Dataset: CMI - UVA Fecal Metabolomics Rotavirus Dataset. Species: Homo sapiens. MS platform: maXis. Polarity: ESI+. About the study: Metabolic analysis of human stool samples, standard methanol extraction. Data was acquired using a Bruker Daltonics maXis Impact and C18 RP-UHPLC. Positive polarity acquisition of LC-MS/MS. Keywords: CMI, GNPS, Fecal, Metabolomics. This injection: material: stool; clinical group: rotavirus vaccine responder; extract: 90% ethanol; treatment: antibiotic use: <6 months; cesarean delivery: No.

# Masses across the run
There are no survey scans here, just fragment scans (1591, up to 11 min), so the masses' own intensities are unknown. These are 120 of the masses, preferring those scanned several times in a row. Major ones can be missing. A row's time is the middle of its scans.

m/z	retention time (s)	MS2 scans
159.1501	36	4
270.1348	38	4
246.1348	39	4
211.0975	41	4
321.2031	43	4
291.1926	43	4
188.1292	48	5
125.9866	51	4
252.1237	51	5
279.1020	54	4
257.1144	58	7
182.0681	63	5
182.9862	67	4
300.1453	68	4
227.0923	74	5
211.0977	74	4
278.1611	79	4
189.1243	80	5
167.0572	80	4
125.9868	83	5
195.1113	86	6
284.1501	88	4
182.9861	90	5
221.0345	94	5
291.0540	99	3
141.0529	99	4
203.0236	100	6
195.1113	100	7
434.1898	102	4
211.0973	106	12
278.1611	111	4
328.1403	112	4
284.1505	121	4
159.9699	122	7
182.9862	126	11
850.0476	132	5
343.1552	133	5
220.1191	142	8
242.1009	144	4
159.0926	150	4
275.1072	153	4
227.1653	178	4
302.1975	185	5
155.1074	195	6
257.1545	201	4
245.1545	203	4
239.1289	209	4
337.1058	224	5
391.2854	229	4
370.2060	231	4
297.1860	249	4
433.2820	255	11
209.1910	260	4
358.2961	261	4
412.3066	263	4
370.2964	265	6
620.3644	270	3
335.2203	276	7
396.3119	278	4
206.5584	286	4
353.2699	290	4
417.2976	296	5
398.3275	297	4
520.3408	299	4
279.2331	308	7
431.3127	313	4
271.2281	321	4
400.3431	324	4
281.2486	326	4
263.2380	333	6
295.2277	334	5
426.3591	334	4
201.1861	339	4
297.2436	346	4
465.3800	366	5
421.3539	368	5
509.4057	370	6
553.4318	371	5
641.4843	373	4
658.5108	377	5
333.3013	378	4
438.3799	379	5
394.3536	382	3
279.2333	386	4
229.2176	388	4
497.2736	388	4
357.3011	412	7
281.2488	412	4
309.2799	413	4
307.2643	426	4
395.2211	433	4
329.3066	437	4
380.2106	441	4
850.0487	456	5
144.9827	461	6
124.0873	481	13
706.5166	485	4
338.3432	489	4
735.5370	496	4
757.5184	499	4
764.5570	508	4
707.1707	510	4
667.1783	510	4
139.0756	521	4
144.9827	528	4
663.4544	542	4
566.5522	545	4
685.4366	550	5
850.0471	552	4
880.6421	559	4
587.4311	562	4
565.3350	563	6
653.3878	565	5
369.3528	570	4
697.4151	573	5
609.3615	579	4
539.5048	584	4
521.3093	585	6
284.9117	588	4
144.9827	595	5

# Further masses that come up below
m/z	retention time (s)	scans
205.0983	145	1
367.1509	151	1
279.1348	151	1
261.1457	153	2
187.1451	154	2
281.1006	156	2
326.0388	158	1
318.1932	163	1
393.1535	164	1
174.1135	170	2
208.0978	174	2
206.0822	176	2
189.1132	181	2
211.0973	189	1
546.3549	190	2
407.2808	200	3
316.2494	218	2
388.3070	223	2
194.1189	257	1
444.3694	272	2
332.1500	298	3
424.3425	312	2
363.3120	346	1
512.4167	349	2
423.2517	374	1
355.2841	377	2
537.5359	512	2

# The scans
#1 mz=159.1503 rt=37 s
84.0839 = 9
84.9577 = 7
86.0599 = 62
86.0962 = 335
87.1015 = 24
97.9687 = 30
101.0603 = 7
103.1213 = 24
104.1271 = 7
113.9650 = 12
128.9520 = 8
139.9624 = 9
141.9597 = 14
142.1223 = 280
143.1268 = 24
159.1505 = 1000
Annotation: Level 2: C3:0 Cadaverine | C8H18N2O | [M+H]+ | CCC(=O)NCCCCCN A positional isomer or stereoisomer could give the same spectrum.
Fragment ions: 86.0599 C4H8NO+ (C4H11N lost); 86.0962 C5H12N+ (C3H7NO lost); 142.1223 C8H16NO+ (NH3 lost); 159.1505 C8H19N2O+ (precursor)

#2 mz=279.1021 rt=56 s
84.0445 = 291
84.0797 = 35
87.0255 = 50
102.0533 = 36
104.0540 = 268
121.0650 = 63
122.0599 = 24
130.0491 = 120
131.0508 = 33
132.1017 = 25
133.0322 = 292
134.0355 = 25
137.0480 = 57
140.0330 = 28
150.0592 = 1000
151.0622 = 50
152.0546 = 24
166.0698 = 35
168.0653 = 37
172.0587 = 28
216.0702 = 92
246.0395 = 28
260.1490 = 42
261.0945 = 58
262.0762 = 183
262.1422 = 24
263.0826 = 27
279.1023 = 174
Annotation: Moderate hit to gamma-Glutamylmethionine, OC(=O)C(CCSC)N=C(O)CCC(N)C(=O)O; C10H18N2O5S as [M+H]+. The formula is firmer than the structure.
Fragment ions: 84.0445 C4H6NO+; 104.0540 C4H10NS+; 122.0599 C7H8NO+; 133.0322 C5H9O2S+; 150.0592 C5H12NO2S+; 168.0653 C8H10NO3+; 216.0702 C9H14NO3S+ (CH5NO2 lost); 262.0762 C10H16NO5S+ (NH3 lost); 279.1023 C10H19N2O5S+ (precursor)

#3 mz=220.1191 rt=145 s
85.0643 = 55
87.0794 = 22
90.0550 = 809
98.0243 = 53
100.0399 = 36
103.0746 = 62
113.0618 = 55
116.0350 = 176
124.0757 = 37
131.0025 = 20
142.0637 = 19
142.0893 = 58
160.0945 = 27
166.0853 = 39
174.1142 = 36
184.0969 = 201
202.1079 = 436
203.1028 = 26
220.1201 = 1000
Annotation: C9H17NO5, seen as [M+H]+. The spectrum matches pantothenic acid, CC(C)(CO)C(O)C(=O)NCCC(=O)O (MSI level 2). Stereochemistry is not determined.
Fragment ions: 85.0643 C5H9O+; 90.0550 C3H8NO2+; 98.0243 C4H4NO2+; 100.0399 C4H6NO2+; 116.0350 C4H6NO3+; 124.0757 C7H10NO+; 184.0969 C9H14NO3+ (2 H2O lost); 202.1079 C9H16NO4+ (H2O lost); 220.1201 C9H18NO5+ (precursor)

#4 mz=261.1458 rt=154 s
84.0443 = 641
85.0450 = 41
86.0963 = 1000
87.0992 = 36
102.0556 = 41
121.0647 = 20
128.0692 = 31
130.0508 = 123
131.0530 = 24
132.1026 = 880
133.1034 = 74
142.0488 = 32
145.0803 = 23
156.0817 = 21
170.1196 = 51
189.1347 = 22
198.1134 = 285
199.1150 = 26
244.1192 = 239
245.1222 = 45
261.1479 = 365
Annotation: Level 2: gamma-Glutamylleucine | C11H20N2O5 | [M+H]+ | CC(C)CC(NC(=O)CCC(N)C(=O)O)C(=O)O Regioisomers cannot be ruled out by MS2. Class: Carboxylic acids and derivatives.
Fragment ions: 84.0443 C4H6NO+; 86.0963 C5H12N+; 102.0556 C4H8NO2+; 130.0508 C5H8NO3+; 132.1026 C6H14NO2+; 198.1134 C10H16NO3+ (CH5NO2 lost); 244.1192 C11H18NO5+ (NH3 lost); 261.1479 C11H21N2O5+ (precursor)

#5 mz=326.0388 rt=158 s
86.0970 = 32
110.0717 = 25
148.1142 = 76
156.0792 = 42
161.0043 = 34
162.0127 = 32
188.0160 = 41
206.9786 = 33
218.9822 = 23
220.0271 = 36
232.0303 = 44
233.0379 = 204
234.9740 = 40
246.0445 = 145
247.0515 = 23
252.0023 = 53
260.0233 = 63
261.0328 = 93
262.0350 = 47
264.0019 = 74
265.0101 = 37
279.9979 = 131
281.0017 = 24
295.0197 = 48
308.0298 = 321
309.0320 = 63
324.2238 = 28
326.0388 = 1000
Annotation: [M+H]+ of C11H11N5O3S2, probably Urothion, CSc1c(C(O)CO)sc2nc3nc(N)[nH]c(=O)c3nc12.
Structure candidates for C11H11N5O3S2 [M+H]+, most likely first: Urothion, CSc1c(C(O)CO)sc2nc3nc(N)[nH]c(=O)c3nc12: 76%; other: 24%
Fragment ions: 110.0717 C5H8N3+; 162.0127 C7H4N3S+; 232.0303 C9H6N5OS+ (C2H6O2S lost); 246.0445 C10H8N5OS+ (CH4O2S lost); 252.0023 C8H6N5OS2+ (C3H6O2 lost); 260.0233 C10H6N5O2S+; 261.0328 C10H7N5O2S+•; 264.0019 C9H6N5OS2+ (C2H6O2 lost); 295.0197 C10H9N5O2S2+•; 308.0298 C11H10N5O2S2+ (H2O lost); 326.0388 C11H12N5O3S2+ (precursor)

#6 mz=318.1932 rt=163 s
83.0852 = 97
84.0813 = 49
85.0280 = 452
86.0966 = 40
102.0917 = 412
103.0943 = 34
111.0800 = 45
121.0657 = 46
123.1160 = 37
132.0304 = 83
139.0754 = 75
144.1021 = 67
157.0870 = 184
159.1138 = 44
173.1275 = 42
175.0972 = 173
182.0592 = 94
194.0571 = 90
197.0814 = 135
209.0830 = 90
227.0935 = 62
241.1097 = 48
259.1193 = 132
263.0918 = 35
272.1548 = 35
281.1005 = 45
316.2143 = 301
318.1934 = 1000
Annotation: [M+H]+ of CAR 8:1;O2, C15H27NO6 (rule-based lipid annotation). The places of the oxygens and of any double bond are not determined.
Fragment ions: 83.0852 C6H11+; 84.0813 C5H10N+; 85.0280 C4H5O2+; 86.0966 C5H12N+; 102.0917 C5H12NO+; 111.0800 C7H11O+; 121.0657 C8H9O+; 132.0304 C4H6NO4+; 139.0754 C8H11O2+; 144.1021 C7H14NO2+; 157.0870 C8H13O3+; 175.0972 C8H15O4+; 259.1193 C12H19O6+ (C3H9N lost); 318.1934 C15H28NO6+ (precursor)

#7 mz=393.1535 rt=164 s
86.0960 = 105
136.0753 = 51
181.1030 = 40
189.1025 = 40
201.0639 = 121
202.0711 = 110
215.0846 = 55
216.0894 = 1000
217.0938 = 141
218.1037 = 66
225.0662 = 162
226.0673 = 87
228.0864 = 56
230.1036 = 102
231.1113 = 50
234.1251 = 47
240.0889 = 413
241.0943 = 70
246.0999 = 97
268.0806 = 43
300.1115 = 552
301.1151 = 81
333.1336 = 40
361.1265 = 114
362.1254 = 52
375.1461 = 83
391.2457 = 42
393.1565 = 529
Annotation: [M+H]+ of C16H20N6O6; best candidate, uncertain: COC(=O)NC(C(=O)OC)C(O)Cc1c(C)nc2n(C)c3nc[nH]c3c(=O)n12.
Structure candidates for C16H20N6O6 [M+H]+, most likely first: COC(=O)NC(C(=O)OC)C(O)Cc1c(C)nc2n(C)c3nc[nH]c3c(=O)n12: 62%; COC(=O)NC(CC(O)c1c(C)nc2n(C)c3nc[nH]c3c(=O)n12)C(=O)OC (in silico): 3%; other: 35%
Fragment ions: 86.0960 C5H12N+; 136.0753 C8H10NO+; 189.1025 C11H13N2O+; 201.0639 C8H11NO5+•; 202.0711 C8H12NO5+; 216.0894 C10H10N5O+; 225.0662 C13H9N2O2+; 234.1251 C12H16N3O2+; 240.0889 C12H10N5O+; 246.0999 C11H12N5O2+; 300.1115 C14H14N5O3+ (C2H7NO3 lost); 361.1265 C15H17N6O5+ (CH4O lost); 393.1565 C16H21N6O6+ (precursor)

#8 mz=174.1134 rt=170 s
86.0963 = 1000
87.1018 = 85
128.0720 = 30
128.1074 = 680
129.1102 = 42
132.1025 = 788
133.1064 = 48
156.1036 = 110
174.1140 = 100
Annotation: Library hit: N-acetyl-l-leucine; C8H15NO3; [M+H]+; CC(=O)NC(CC(C)C)C(=O)O. Regioisomers cannot be ruled out by MS2.
Fragment ions: 86.0963 C5H12N+ (C3H4O3 lost); 128.1074 C7H14NO+ (CH2O2 lost); 132.1025 C6H14NO2+ (C2H2O lost); 174.1140 C8H16NO3+ (precursor)

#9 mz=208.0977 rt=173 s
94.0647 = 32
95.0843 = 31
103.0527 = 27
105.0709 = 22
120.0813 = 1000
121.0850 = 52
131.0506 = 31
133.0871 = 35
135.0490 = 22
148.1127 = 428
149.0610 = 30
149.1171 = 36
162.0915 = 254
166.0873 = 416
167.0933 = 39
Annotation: C11H13NO3, [M+H]+: N-acetylphenylalanine or an isomer (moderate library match). c1cccc(CC(NC(C)=O)C(=O)O)c1.
Fragment ions: 120.0813 C8H10N+ (C3H4O3 lost); 131.0506 C9H7O+ (C2H7NO2 lost); 149.0610 C9H9O2+ (C2H5NO lost); 162.0915 C10H12NO+ (CH2O2 lost); 166.0873 C9H12NO2+ (C2H2O lost)

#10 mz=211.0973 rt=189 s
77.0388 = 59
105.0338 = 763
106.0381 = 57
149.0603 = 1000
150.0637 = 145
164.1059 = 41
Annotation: [M+H]+ of C11H14O4, probably 2-(2-Hydroxyethoxy)ethyl benzoate, O=C(OCCOCCO)c1ccccc1. Class: Benzene and substituted derivatives.
Structure candidates for C11H14O4 [M+H]+, most likely first: 2-(2-Hydroxyethoxy)ethyl benzoate, O=C(OCCOCCO)c1ccccc1: 76%; other: 24%
Fragment ions: 77.0388 C6H5+ phenyl; 105.0338 C7H5O+ benzoyl; 149.0603 C9H9O2+ (C2H6O2 lost)

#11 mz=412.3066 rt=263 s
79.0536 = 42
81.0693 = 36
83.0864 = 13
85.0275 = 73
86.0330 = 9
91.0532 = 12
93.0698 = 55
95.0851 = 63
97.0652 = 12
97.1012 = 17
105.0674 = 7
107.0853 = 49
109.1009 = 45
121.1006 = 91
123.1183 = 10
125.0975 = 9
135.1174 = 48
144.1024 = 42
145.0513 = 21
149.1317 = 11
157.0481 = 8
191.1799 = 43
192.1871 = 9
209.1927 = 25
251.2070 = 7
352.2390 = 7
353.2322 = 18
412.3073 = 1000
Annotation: Lipid: CAR 16:2;O (C23H41NO5, [M+H]+).
Fragment ions: 79.0536 C6H7+; 81.0693 C6H9+; 83.0864 C6H11+; 93.0698 C7H9+; 95.0851 C7H11+; 97.0652 C6H9O+; 97.1012 C7H13+; 107.0853 C8H11+; 109.1009 C8H13+; 123.1183 C9H15+; 125.0975 C8H13O+; 135.1174 C10H15+; 144.1024 C7H14NO2+; 191.1799 C14H23+; 353.2322 C20H33O5+ (C3H9N lost); 412.3073 C23H42NO5+ (precursor)

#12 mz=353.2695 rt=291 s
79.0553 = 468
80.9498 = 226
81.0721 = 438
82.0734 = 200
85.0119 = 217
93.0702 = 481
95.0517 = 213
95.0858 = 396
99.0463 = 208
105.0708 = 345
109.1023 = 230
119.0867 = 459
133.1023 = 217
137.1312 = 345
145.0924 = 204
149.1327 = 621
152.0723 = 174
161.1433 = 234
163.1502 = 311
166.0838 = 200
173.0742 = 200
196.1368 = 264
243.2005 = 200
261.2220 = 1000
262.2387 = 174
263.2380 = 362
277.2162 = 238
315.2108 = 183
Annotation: Tentatively the lipid MG 18:3 (C21H36O4, [M+H]+).

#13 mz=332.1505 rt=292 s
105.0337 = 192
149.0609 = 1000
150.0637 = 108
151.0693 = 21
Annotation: Best structure, with high confidence: Diethylene glycol dibenzoate, O=C(OCCOCCOC(=O)c1ccccc1)c1ccccc1 (C18H18O5, [M+NH4]+). Class: Benzene and substituted derivatives.
Structure candidates for C18H18O5 [M+NH4]+, most likely first: Diethylene glycol dibenzoate, O=C(OCCOCCOC(=O)c1ccccc1)c1ccccc1: 97%; other: 3%
Fragment ions: 105.0337 C7H5O+ benzoyl; 149.0609 C9H9O2+

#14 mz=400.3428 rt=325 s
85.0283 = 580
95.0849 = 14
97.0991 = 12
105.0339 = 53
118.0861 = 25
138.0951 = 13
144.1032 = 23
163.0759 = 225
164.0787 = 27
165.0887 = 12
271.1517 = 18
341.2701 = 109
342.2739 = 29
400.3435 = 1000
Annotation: CAR 16:0, C23H45NO4, [M+H]+; acylcarnitine by its class-specific fragments. Branching and the place of the chain on the backbone are not determined.
Fragment ions: 85.0283 C4H5O2+; 105.0339 C7H5O+; 118.0861 C5H12NO2+; 144.1032 C7H14NO2+; 163.0759 C10H11O2+; 341.2701 C20H37O4+ (C3H9N lost); 400.3435 C23H46NO4+ (precursor)

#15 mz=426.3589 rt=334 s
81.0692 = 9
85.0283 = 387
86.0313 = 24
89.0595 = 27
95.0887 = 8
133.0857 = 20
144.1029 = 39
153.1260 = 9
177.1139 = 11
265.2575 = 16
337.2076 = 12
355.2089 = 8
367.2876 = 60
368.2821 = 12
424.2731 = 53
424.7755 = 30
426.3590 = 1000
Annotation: Fragments are those of a acylcarnitine. Mass fits CAR 18:1, C25H47NO4, as [M+H]+. Double-bond position and branching are not determined.
Fragment ions: 85.0283 C4H5O2+; 144.1029 C7H14NO2+; 367.2876 C22H39O4+ (C3H9N lost); 426.3590 C25H48NO4+ (precursor)

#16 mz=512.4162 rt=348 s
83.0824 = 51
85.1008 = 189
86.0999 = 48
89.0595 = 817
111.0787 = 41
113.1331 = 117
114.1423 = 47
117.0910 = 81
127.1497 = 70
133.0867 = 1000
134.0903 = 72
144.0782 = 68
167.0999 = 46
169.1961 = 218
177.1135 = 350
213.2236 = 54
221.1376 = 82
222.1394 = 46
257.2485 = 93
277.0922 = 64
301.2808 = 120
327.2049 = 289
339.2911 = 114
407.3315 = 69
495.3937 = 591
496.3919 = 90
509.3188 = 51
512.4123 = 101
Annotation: Tentatively Dodecylheptaglycol, CCCCCCCCCCCCOCCOCCOCCOCCOCCOCCOCCO or a related isomer (C26H54O8, [M+NH4]+). Class: Organooxygen compounds.
Fragment ions: 85.1008 C6H13+; 89.0595 C4H9O2+; 113.1331 C8H17+; 117.0910 C6H13O2+; 133.0867 C6H13O3+; 169.1961 C12H25+; 177.1135 C8H17O4+; 257.2485 C16H33O2+; 495.3937 C26H55O8+ (NH3 lost); 512.4123 C26H58NO8+ (precursor)

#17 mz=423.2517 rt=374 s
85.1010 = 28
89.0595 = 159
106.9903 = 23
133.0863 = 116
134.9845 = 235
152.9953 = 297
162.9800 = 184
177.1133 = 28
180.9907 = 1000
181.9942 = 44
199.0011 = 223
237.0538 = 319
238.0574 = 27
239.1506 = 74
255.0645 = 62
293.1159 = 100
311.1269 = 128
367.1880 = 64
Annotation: [M+H]+ of C20H39O7P, probably dibutyl 2-dibutoxyphosphorylbutanedioate, CCCCOC(=O)CC(C(=O)OCCCC)P(=O)(OCCCC)OCCCC.
Structure candidates for C20H39O7P [M+H]+, most likely first: dibutyl 2-dibutoxyphosphorylbutanedioate, CCCCOC(=O)CC(C(=O)OCCCC)P(=O)(OCCCC)OCCCC: 76%; other: 24%
Fragment ions: 89.0595 C4H9O2+; 133.0863 C6H13O3+; 134.9845 C3H4O4P+; 152.9953 C3H6O5P+; 162.9800 C4H4O5P+; 180.9907 C4H6O6P+; 199.0011 C4H8O7P+; 237.0538 C8H14O6P+; 255.0645 C8H16O7P+; 293.1159 C12H22O6P+; 311.1269 C12H24O7P+; 367.1880 C16H32O7P+ (C4H8 lost)

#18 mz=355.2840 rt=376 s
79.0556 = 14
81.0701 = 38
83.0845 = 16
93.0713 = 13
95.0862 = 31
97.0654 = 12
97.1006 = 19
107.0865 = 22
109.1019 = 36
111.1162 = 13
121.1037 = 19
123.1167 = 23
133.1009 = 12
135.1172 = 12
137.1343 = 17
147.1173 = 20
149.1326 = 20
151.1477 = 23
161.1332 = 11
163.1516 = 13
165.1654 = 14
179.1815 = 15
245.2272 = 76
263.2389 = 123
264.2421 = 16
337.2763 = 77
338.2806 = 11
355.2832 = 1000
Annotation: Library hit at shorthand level: MG 18:2 | C21H38O4 | [M+H]+.
Fragment ions: 81.0701 C6H9+; 95.0862 C7H11+; 97.0654 C6H9O+; 97.1006 C7H13+; 107.0865 C8H11+; 109.1019 C8H13+; 123.1167 C9H15+; 133.1009 C10H13+; 135.1172 C10H15+; 147.1173 C11H15+; 149.1326 C11H17+; 151.1477 C11H19+; 161.1332 C12H17+; 165.1654 C12H21+; 245.2272 C18H29+; 263.2389 C18H31O+ (C3H8O3 lost); 337.2763 C21H37O3+ (H2O lost); 355.2832 C21H39O4+ (precursor)

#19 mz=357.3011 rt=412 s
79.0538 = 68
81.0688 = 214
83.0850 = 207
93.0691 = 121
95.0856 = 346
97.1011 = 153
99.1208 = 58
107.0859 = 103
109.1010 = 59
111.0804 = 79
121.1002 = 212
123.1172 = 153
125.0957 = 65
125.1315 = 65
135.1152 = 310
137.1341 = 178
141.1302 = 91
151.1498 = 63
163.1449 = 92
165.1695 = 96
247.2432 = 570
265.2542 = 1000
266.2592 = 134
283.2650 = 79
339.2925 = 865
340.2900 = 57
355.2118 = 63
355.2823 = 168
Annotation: Tentative: MG 18:1 (C21H40O4, [M+H]+). The chain is known only by its carbons and double bonds.
Fragment ions: 79.0538 C6H7+; 83.0850 C6H11+; 95.0856 C7H11+; 97.1011 C7H13+; 107.0859 C8H11+; 109.1010 C8H13+; 111.0804 C7H11O+; 123.1172 C9H15+; 125.0957 C8H13O+; 247.2432 C18H31+; 265.2542 C18H33O+ (C3H8O3 lost); 283.2650 C18H35O2+ (C3H6O2 lost); 339.2925 C21H39O3+ (H2O lost)

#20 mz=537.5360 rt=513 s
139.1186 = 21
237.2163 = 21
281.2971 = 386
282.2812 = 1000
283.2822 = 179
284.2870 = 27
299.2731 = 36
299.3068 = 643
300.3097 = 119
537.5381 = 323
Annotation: Tentatively N-[2-(hexadecanoylamino)ethyl]hexadecanamide, CCCCCCCCCCCCCCCC(=O)NCCNC(=O)CCCCCCCCCCCCCCC or a related isomer (C34H68N2O2, [M+H]+). Class: Fatty Acyls.
Fragment ions: 281.2971 C18H37N2+; 282.2812 C18H36NO+; 299.3068 C18H39N2O+; 537.5381 C34H69N2O2+ (precursor)

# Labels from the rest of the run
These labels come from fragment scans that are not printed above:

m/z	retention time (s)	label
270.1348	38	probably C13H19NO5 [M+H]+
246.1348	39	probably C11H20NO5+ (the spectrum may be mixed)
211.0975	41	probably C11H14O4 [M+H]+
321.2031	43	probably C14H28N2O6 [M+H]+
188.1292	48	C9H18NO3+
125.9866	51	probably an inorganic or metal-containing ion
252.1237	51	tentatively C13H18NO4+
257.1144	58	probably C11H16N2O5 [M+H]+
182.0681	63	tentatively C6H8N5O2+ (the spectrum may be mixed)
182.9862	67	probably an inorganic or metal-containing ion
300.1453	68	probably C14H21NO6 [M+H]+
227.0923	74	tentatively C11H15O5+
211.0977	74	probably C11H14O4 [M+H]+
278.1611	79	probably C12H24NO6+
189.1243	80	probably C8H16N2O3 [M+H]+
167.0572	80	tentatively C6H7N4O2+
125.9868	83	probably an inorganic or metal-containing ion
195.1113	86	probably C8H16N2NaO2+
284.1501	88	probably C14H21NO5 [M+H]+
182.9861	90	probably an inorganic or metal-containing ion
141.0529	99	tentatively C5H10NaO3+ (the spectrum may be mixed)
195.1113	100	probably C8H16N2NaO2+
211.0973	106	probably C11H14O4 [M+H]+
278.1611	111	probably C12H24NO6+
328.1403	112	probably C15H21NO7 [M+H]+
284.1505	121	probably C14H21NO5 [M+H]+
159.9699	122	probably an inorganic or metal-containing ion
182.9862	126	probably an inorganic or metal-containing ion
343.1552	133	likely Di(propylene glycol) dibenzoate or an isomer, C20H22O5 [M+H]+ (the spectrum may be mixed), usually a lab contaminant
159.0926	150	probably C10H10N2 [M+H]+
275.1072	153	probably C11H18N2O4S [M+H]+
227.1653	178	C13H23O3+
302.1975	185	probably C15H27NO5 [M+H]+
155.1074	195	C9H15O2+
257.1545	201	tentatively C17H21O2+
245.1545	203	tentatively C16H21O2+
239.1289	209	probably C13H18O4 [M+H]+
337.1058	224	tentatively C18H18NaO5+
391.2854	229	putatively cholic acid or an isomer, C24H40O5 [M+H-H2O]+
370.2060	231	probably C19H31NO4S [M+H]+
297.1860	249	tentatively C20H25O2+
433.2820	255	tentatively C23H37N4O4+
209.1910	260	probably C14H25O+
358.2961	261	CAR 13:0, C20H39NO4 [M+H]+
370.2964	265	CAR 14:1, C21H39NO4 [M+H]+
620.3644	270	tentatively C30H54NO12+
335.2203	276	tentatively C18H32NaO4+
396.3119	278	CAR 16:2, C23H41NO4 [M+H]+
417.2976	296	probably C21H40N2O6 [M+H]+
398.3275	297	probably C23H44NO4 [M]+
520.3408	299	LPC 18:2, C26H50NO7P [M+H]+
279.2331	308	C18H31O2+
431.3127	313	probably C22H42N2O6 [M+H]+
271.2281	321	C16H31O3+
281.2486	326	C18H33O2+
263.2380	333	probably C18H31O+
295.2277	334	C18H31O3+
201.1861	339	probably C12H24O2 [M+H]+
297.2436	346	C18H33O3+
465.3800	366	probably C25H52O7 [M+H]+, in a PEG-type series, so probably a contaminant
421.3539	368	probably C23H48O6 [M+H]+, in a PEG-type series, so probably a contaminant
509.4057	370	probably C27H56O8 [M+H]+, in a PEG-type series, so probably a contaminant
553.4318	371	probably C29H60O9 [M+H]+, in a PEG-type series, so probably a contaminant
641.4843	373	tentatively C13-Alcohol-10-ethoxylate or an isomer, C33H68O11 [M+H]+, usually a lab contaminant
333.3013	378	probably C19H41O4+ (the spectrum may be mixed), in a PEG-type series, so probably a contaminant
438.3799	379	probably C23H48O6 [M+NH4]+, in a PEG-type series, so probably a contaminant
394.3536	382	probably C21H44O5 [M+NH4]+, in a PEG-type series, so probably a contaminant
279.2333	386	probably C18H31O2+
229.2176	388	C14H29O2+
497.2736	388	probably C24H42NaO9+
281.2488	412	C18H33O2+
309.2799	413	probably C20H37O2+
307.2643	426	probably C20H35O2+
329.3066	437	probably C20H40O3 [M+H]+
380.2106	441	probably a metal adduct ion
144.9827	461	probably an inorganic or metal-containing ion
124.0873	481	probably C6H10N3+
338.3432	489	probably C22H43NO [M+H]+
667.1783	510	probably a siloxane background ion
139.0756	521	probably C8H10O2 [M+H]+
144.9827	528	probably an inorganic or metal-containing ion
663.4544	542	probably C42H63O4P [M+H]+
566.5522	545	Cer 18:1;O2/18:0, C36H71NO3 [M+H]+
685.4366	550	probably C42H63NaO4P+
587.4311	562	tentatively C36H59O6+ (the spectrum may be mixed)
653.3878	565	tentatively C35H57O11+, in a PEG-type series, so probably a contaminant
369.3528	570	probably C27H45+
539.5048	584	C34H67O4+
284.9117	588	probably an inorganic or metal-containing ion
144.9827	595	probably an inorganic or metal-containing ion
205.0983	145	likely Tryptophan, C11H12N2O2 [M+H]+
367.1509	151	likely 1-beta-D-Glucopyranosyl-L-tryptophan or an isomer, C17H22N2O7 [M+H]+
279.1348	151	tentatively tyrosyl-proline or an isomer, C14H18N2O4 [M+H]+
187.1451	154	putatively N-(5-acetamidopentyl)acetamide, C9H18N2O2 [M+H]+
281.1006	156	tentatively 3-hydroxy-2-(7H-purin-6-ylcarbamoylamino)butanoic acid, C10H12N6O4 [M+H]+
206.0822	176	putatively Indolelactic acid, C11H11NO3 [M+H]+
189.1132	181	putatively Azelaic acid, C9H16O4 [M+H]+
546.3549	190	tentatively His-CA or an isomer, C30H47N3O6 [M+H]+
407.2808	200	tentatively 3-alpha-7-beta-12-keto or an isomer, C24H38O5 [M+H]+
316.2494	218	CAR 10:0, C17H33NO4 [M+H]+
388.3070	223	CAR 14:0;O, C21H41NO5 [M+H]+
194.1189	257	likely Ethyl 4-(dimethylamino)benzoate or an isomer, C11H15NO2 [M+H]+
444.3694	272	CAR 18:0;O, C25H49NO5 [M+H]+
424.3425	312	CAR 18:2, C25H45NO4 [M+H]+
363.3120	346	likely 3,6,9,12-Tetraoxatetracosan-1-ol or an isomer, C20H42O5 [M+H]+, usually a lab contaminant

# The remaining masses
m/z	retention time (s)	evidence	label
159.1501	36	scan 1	putatively C3:0 Cadaverine, C8H18N2O [M+H]+
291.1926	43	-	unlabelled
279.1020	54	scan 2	tentatively gamma-Glutamylmethionine or an isomer, C10H18N2O5S [M+H]+
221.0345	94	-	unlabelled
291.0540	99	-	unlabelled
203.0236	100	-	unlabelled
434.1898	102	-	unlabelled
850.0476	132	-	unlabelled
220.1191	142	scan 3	putatively pantothenic acid, C9H17NO5 [M+H]+
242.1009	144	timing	probably [M+Na]+ of the molecule that gives 220.1191 (putatively pantothenic acid)
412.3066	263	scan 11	CAR 16:2;O, C23H41NO5 [M+H]+
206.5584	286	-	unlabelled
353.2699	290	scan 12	tentatively MG 18:3, C21H36O4 [M+H]+
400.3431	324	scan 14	CAR 16:0, C23H45NO4 [M+H]+
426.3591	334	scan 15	CAR 18:1, C25H47NO4 [M+H]+
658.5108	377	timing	probably [M+NH4]+ of the molecule that gives 641.4843 (tentatively C13-Alcohol-10-ethoxylate or an isomer), usually a lab contaminant
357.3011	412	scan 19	tentatively MG 18:1 or an isomer, C21H40O4 [M+H]+
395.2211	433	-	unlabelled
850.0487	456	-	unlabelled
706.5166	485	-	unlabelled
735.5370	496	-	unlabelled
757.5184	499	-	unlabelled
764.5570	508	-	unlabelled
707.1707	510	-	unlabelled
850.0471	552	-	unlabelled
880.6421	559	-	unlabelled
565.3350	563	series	probably a PEG-type polymer or detergent, in a series with steps of C2H4O
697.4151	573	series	probably a PEG-type polymer or detergent, in a series with steps of C2H4O
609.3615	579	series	probably a PEG-type polymer or detergent, in a series with steps of C2H4O
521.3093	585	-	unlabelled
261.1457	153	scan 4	putatively gamma-Glutamylleucine or an isomer, C11H20N2O5 [M+H]+
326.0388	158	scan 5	likely Urothion, C11H11N5O3S2 [M+H]+
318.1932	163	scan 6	CAR 8:1;O2, C15H27NO6 [M+H]+
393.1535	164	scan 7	tentatively COC(=O)NC(C(=O)OC)C(O)Cc1c(C)nc2n(C)c3nc[nH]c3c(=O)n12, C16H20N6O6 [M+H]+
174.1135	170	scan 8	putatively N-acetyl-l-leucine or an isomer, C8H15NO3 [M+H]+
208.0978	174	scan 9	tentatively N-acetylphenylalanine or an isomer, C11H13NO3 [M+H]+
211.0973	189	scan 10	likely 2-(2-Hydroxyethoxy)ethyl benzoate, C11H14O4 [M+H]+, usually a lab contaminant
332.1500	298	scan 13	Diethylene glycol dibenzoate, C18H18O5 [M+NH4]+, usually a lab contaminant
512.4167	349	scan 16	tentatively Dodecylheptaglycol or an isomer, C26H54O8 [M+NH4]+, usually a lab contaminant
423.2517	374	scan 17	likely dibutyl 2-dibutoxyphosphorylbutanedioate, C20H39O7P [M+H]+, usually a lab contaminant
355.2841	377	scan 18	putatively MG 18:2, C21H38O4 [M+H]+
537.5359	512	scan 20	tentatively N-[2-(hexadecanoylamino)ethyl]hexadecanamide or an isomer, C34H68N2O2 [M+H]+, usually a lab contaminant

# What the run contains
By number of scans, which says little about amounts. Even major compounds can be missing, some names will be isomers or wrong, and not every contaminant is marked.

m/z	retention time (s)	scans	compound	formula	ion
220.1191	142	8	putatively pantothenic acid	C9H17NO5	[M+H]+
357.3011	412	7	tentatively MG 18:1 or an isomer	C21H40O4	[M+H]+
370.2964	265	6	CAR 14:1	C21H39NO4	[M+H]+
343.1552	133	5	likely Di(propylene glycol) dibenzoate or an isomer (the spectrum may be mixed), usually a lab contaminant	C20H22O5	[M+H]+
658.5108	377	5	tentatively C13-Alcohol-10-ethoxylate or an isomer, usually a lab contaminant	C33H68O11	probably [M+NH4]+
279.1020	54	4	tentatively gamma-Glutamylmethionine or an isomer	C10H18N2O5S	[M+H]+
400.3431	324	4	CAR 16:0	C23H45NO4	[M+H]+
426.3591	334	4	CAR 18:1	C25H47NO4	[M+H]+
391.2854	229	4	putatively cholic acid or an isomer	C24H40O5	[M+H-H2O]+
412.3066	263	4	CAR 16:2;O	C23H41NO5	[M+H]+
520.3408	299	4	LPC 18:2	C26H50NO7P	[M+H]+
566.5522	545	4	Cer 18:1;O2/18:0	C36H71NO3	[M+H]+
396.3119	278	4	CAR 16:2	C23H41NO4	[M+H]+
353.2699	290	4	tentatively MG 18:3	C21H36O4	[M+H]+
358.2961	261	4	CAR 13:0	C20H39NO4	[M+H]+
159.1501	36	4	putatively C3:0 Cadaverine	C8H18N2O	[M+H]+
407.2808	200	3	tentatively 3-alpha-7-beta-12-keto or an isomer	C24H38O5	[M+H]+
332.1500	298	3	Diethylene glycol dibenzoate, usually a lab contaminant	C18H18O5	[M+NH4]+
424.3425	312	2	CAR 18:2	C25H45NO4	[M+H]+
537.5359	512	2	tentatively N-[2-(hexadecanoylamino)ethyl]hexadecanamide or an isomer, usually a lab contaminant	C34H68N2O2	[M+H]+
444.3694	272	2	CAR 18:0;O	C25H49NO5	[M+H]+
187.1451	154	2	putatively N-(5-acetamidopentyl)acetamide	C9H18N2O2	[M+H]+
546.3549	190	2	tentatively His-CA or an isomer	C30H47N3O6	[M+H]+
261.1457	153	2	putatively gamma-Glutamylleucine or an isomer	C11H20N2O5	[M+H]+
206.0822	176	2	putatively Indolelactic acid	C11H11NO3	[M+H]+
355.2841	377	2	putatively MG 18:2	C21H38O4	[M+H]+
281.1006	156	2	tentatively 3-hydroxy-2-(7H-purin-6-ylcarbamoylamino)butanoic acid	C10H12N6O4	[M+H]+
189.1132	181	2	putatively Azelaic acid	C9H16O4	[M+H]+
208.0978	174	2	tentatively N-acetylphenylalanine or an isomer	C11H13NO3	[M+H]+
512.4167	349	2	tentatively Dodecylheptaglycol or an isomer, usually a lab contaminant	C26H54O8	[M+NH4]+
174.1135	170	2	putatively N-acetyl-l-leucine or an isomer	C8H15NO3	[M+H]+
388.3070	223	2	CAR 14:0;O	C21H41NO5	[M+H]+
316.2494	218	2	CAR 10:0	C17H33NO4	[M+H]+
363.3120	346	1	likely 3,6,9,12-Tetraoxatetracosan-1-ol or an isomer, usually a lab contaminant	C20H42O5	[M+H]+
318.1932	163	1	CAR 8:1;O2	C15H27NO6	[M+H]+
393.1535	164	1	tentatively COC(=O)NC(C(=O)OC)C(O)Cc1c(C)nc2n(C)c3nc[nH]c3c(=O)n12	C16H20N6O6	[M+H]+
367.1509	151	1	likely 1-beta-D-Glucopyranosyl-L-tryptophan or an isomer	C17H22N2O7	[M+H]+
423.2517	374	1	likely dibutyl 2-dibutoxyphosphorylbutanedioate, usually a lab contaminant	C20H39O7P	[M+H]+
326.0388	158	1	likely Urothion	C11H11N5O3S2	[M+H]+
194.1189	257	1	likely Ethyl 4-(dimethylamino)benzoate or an isomer	C11H15NO2	[M+H]+
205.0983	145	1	likely Tryptophan	C11H12N2O2	[M+H]+
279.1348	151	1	tentatively tyrosyl-proline or an isomer	C14H18N2O4	[M+H]+
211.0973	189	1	likely 2-(2-Hydroxyethoxy)ethyl benzoate, usually a lab contaminant	C11H14O4	[M+H]+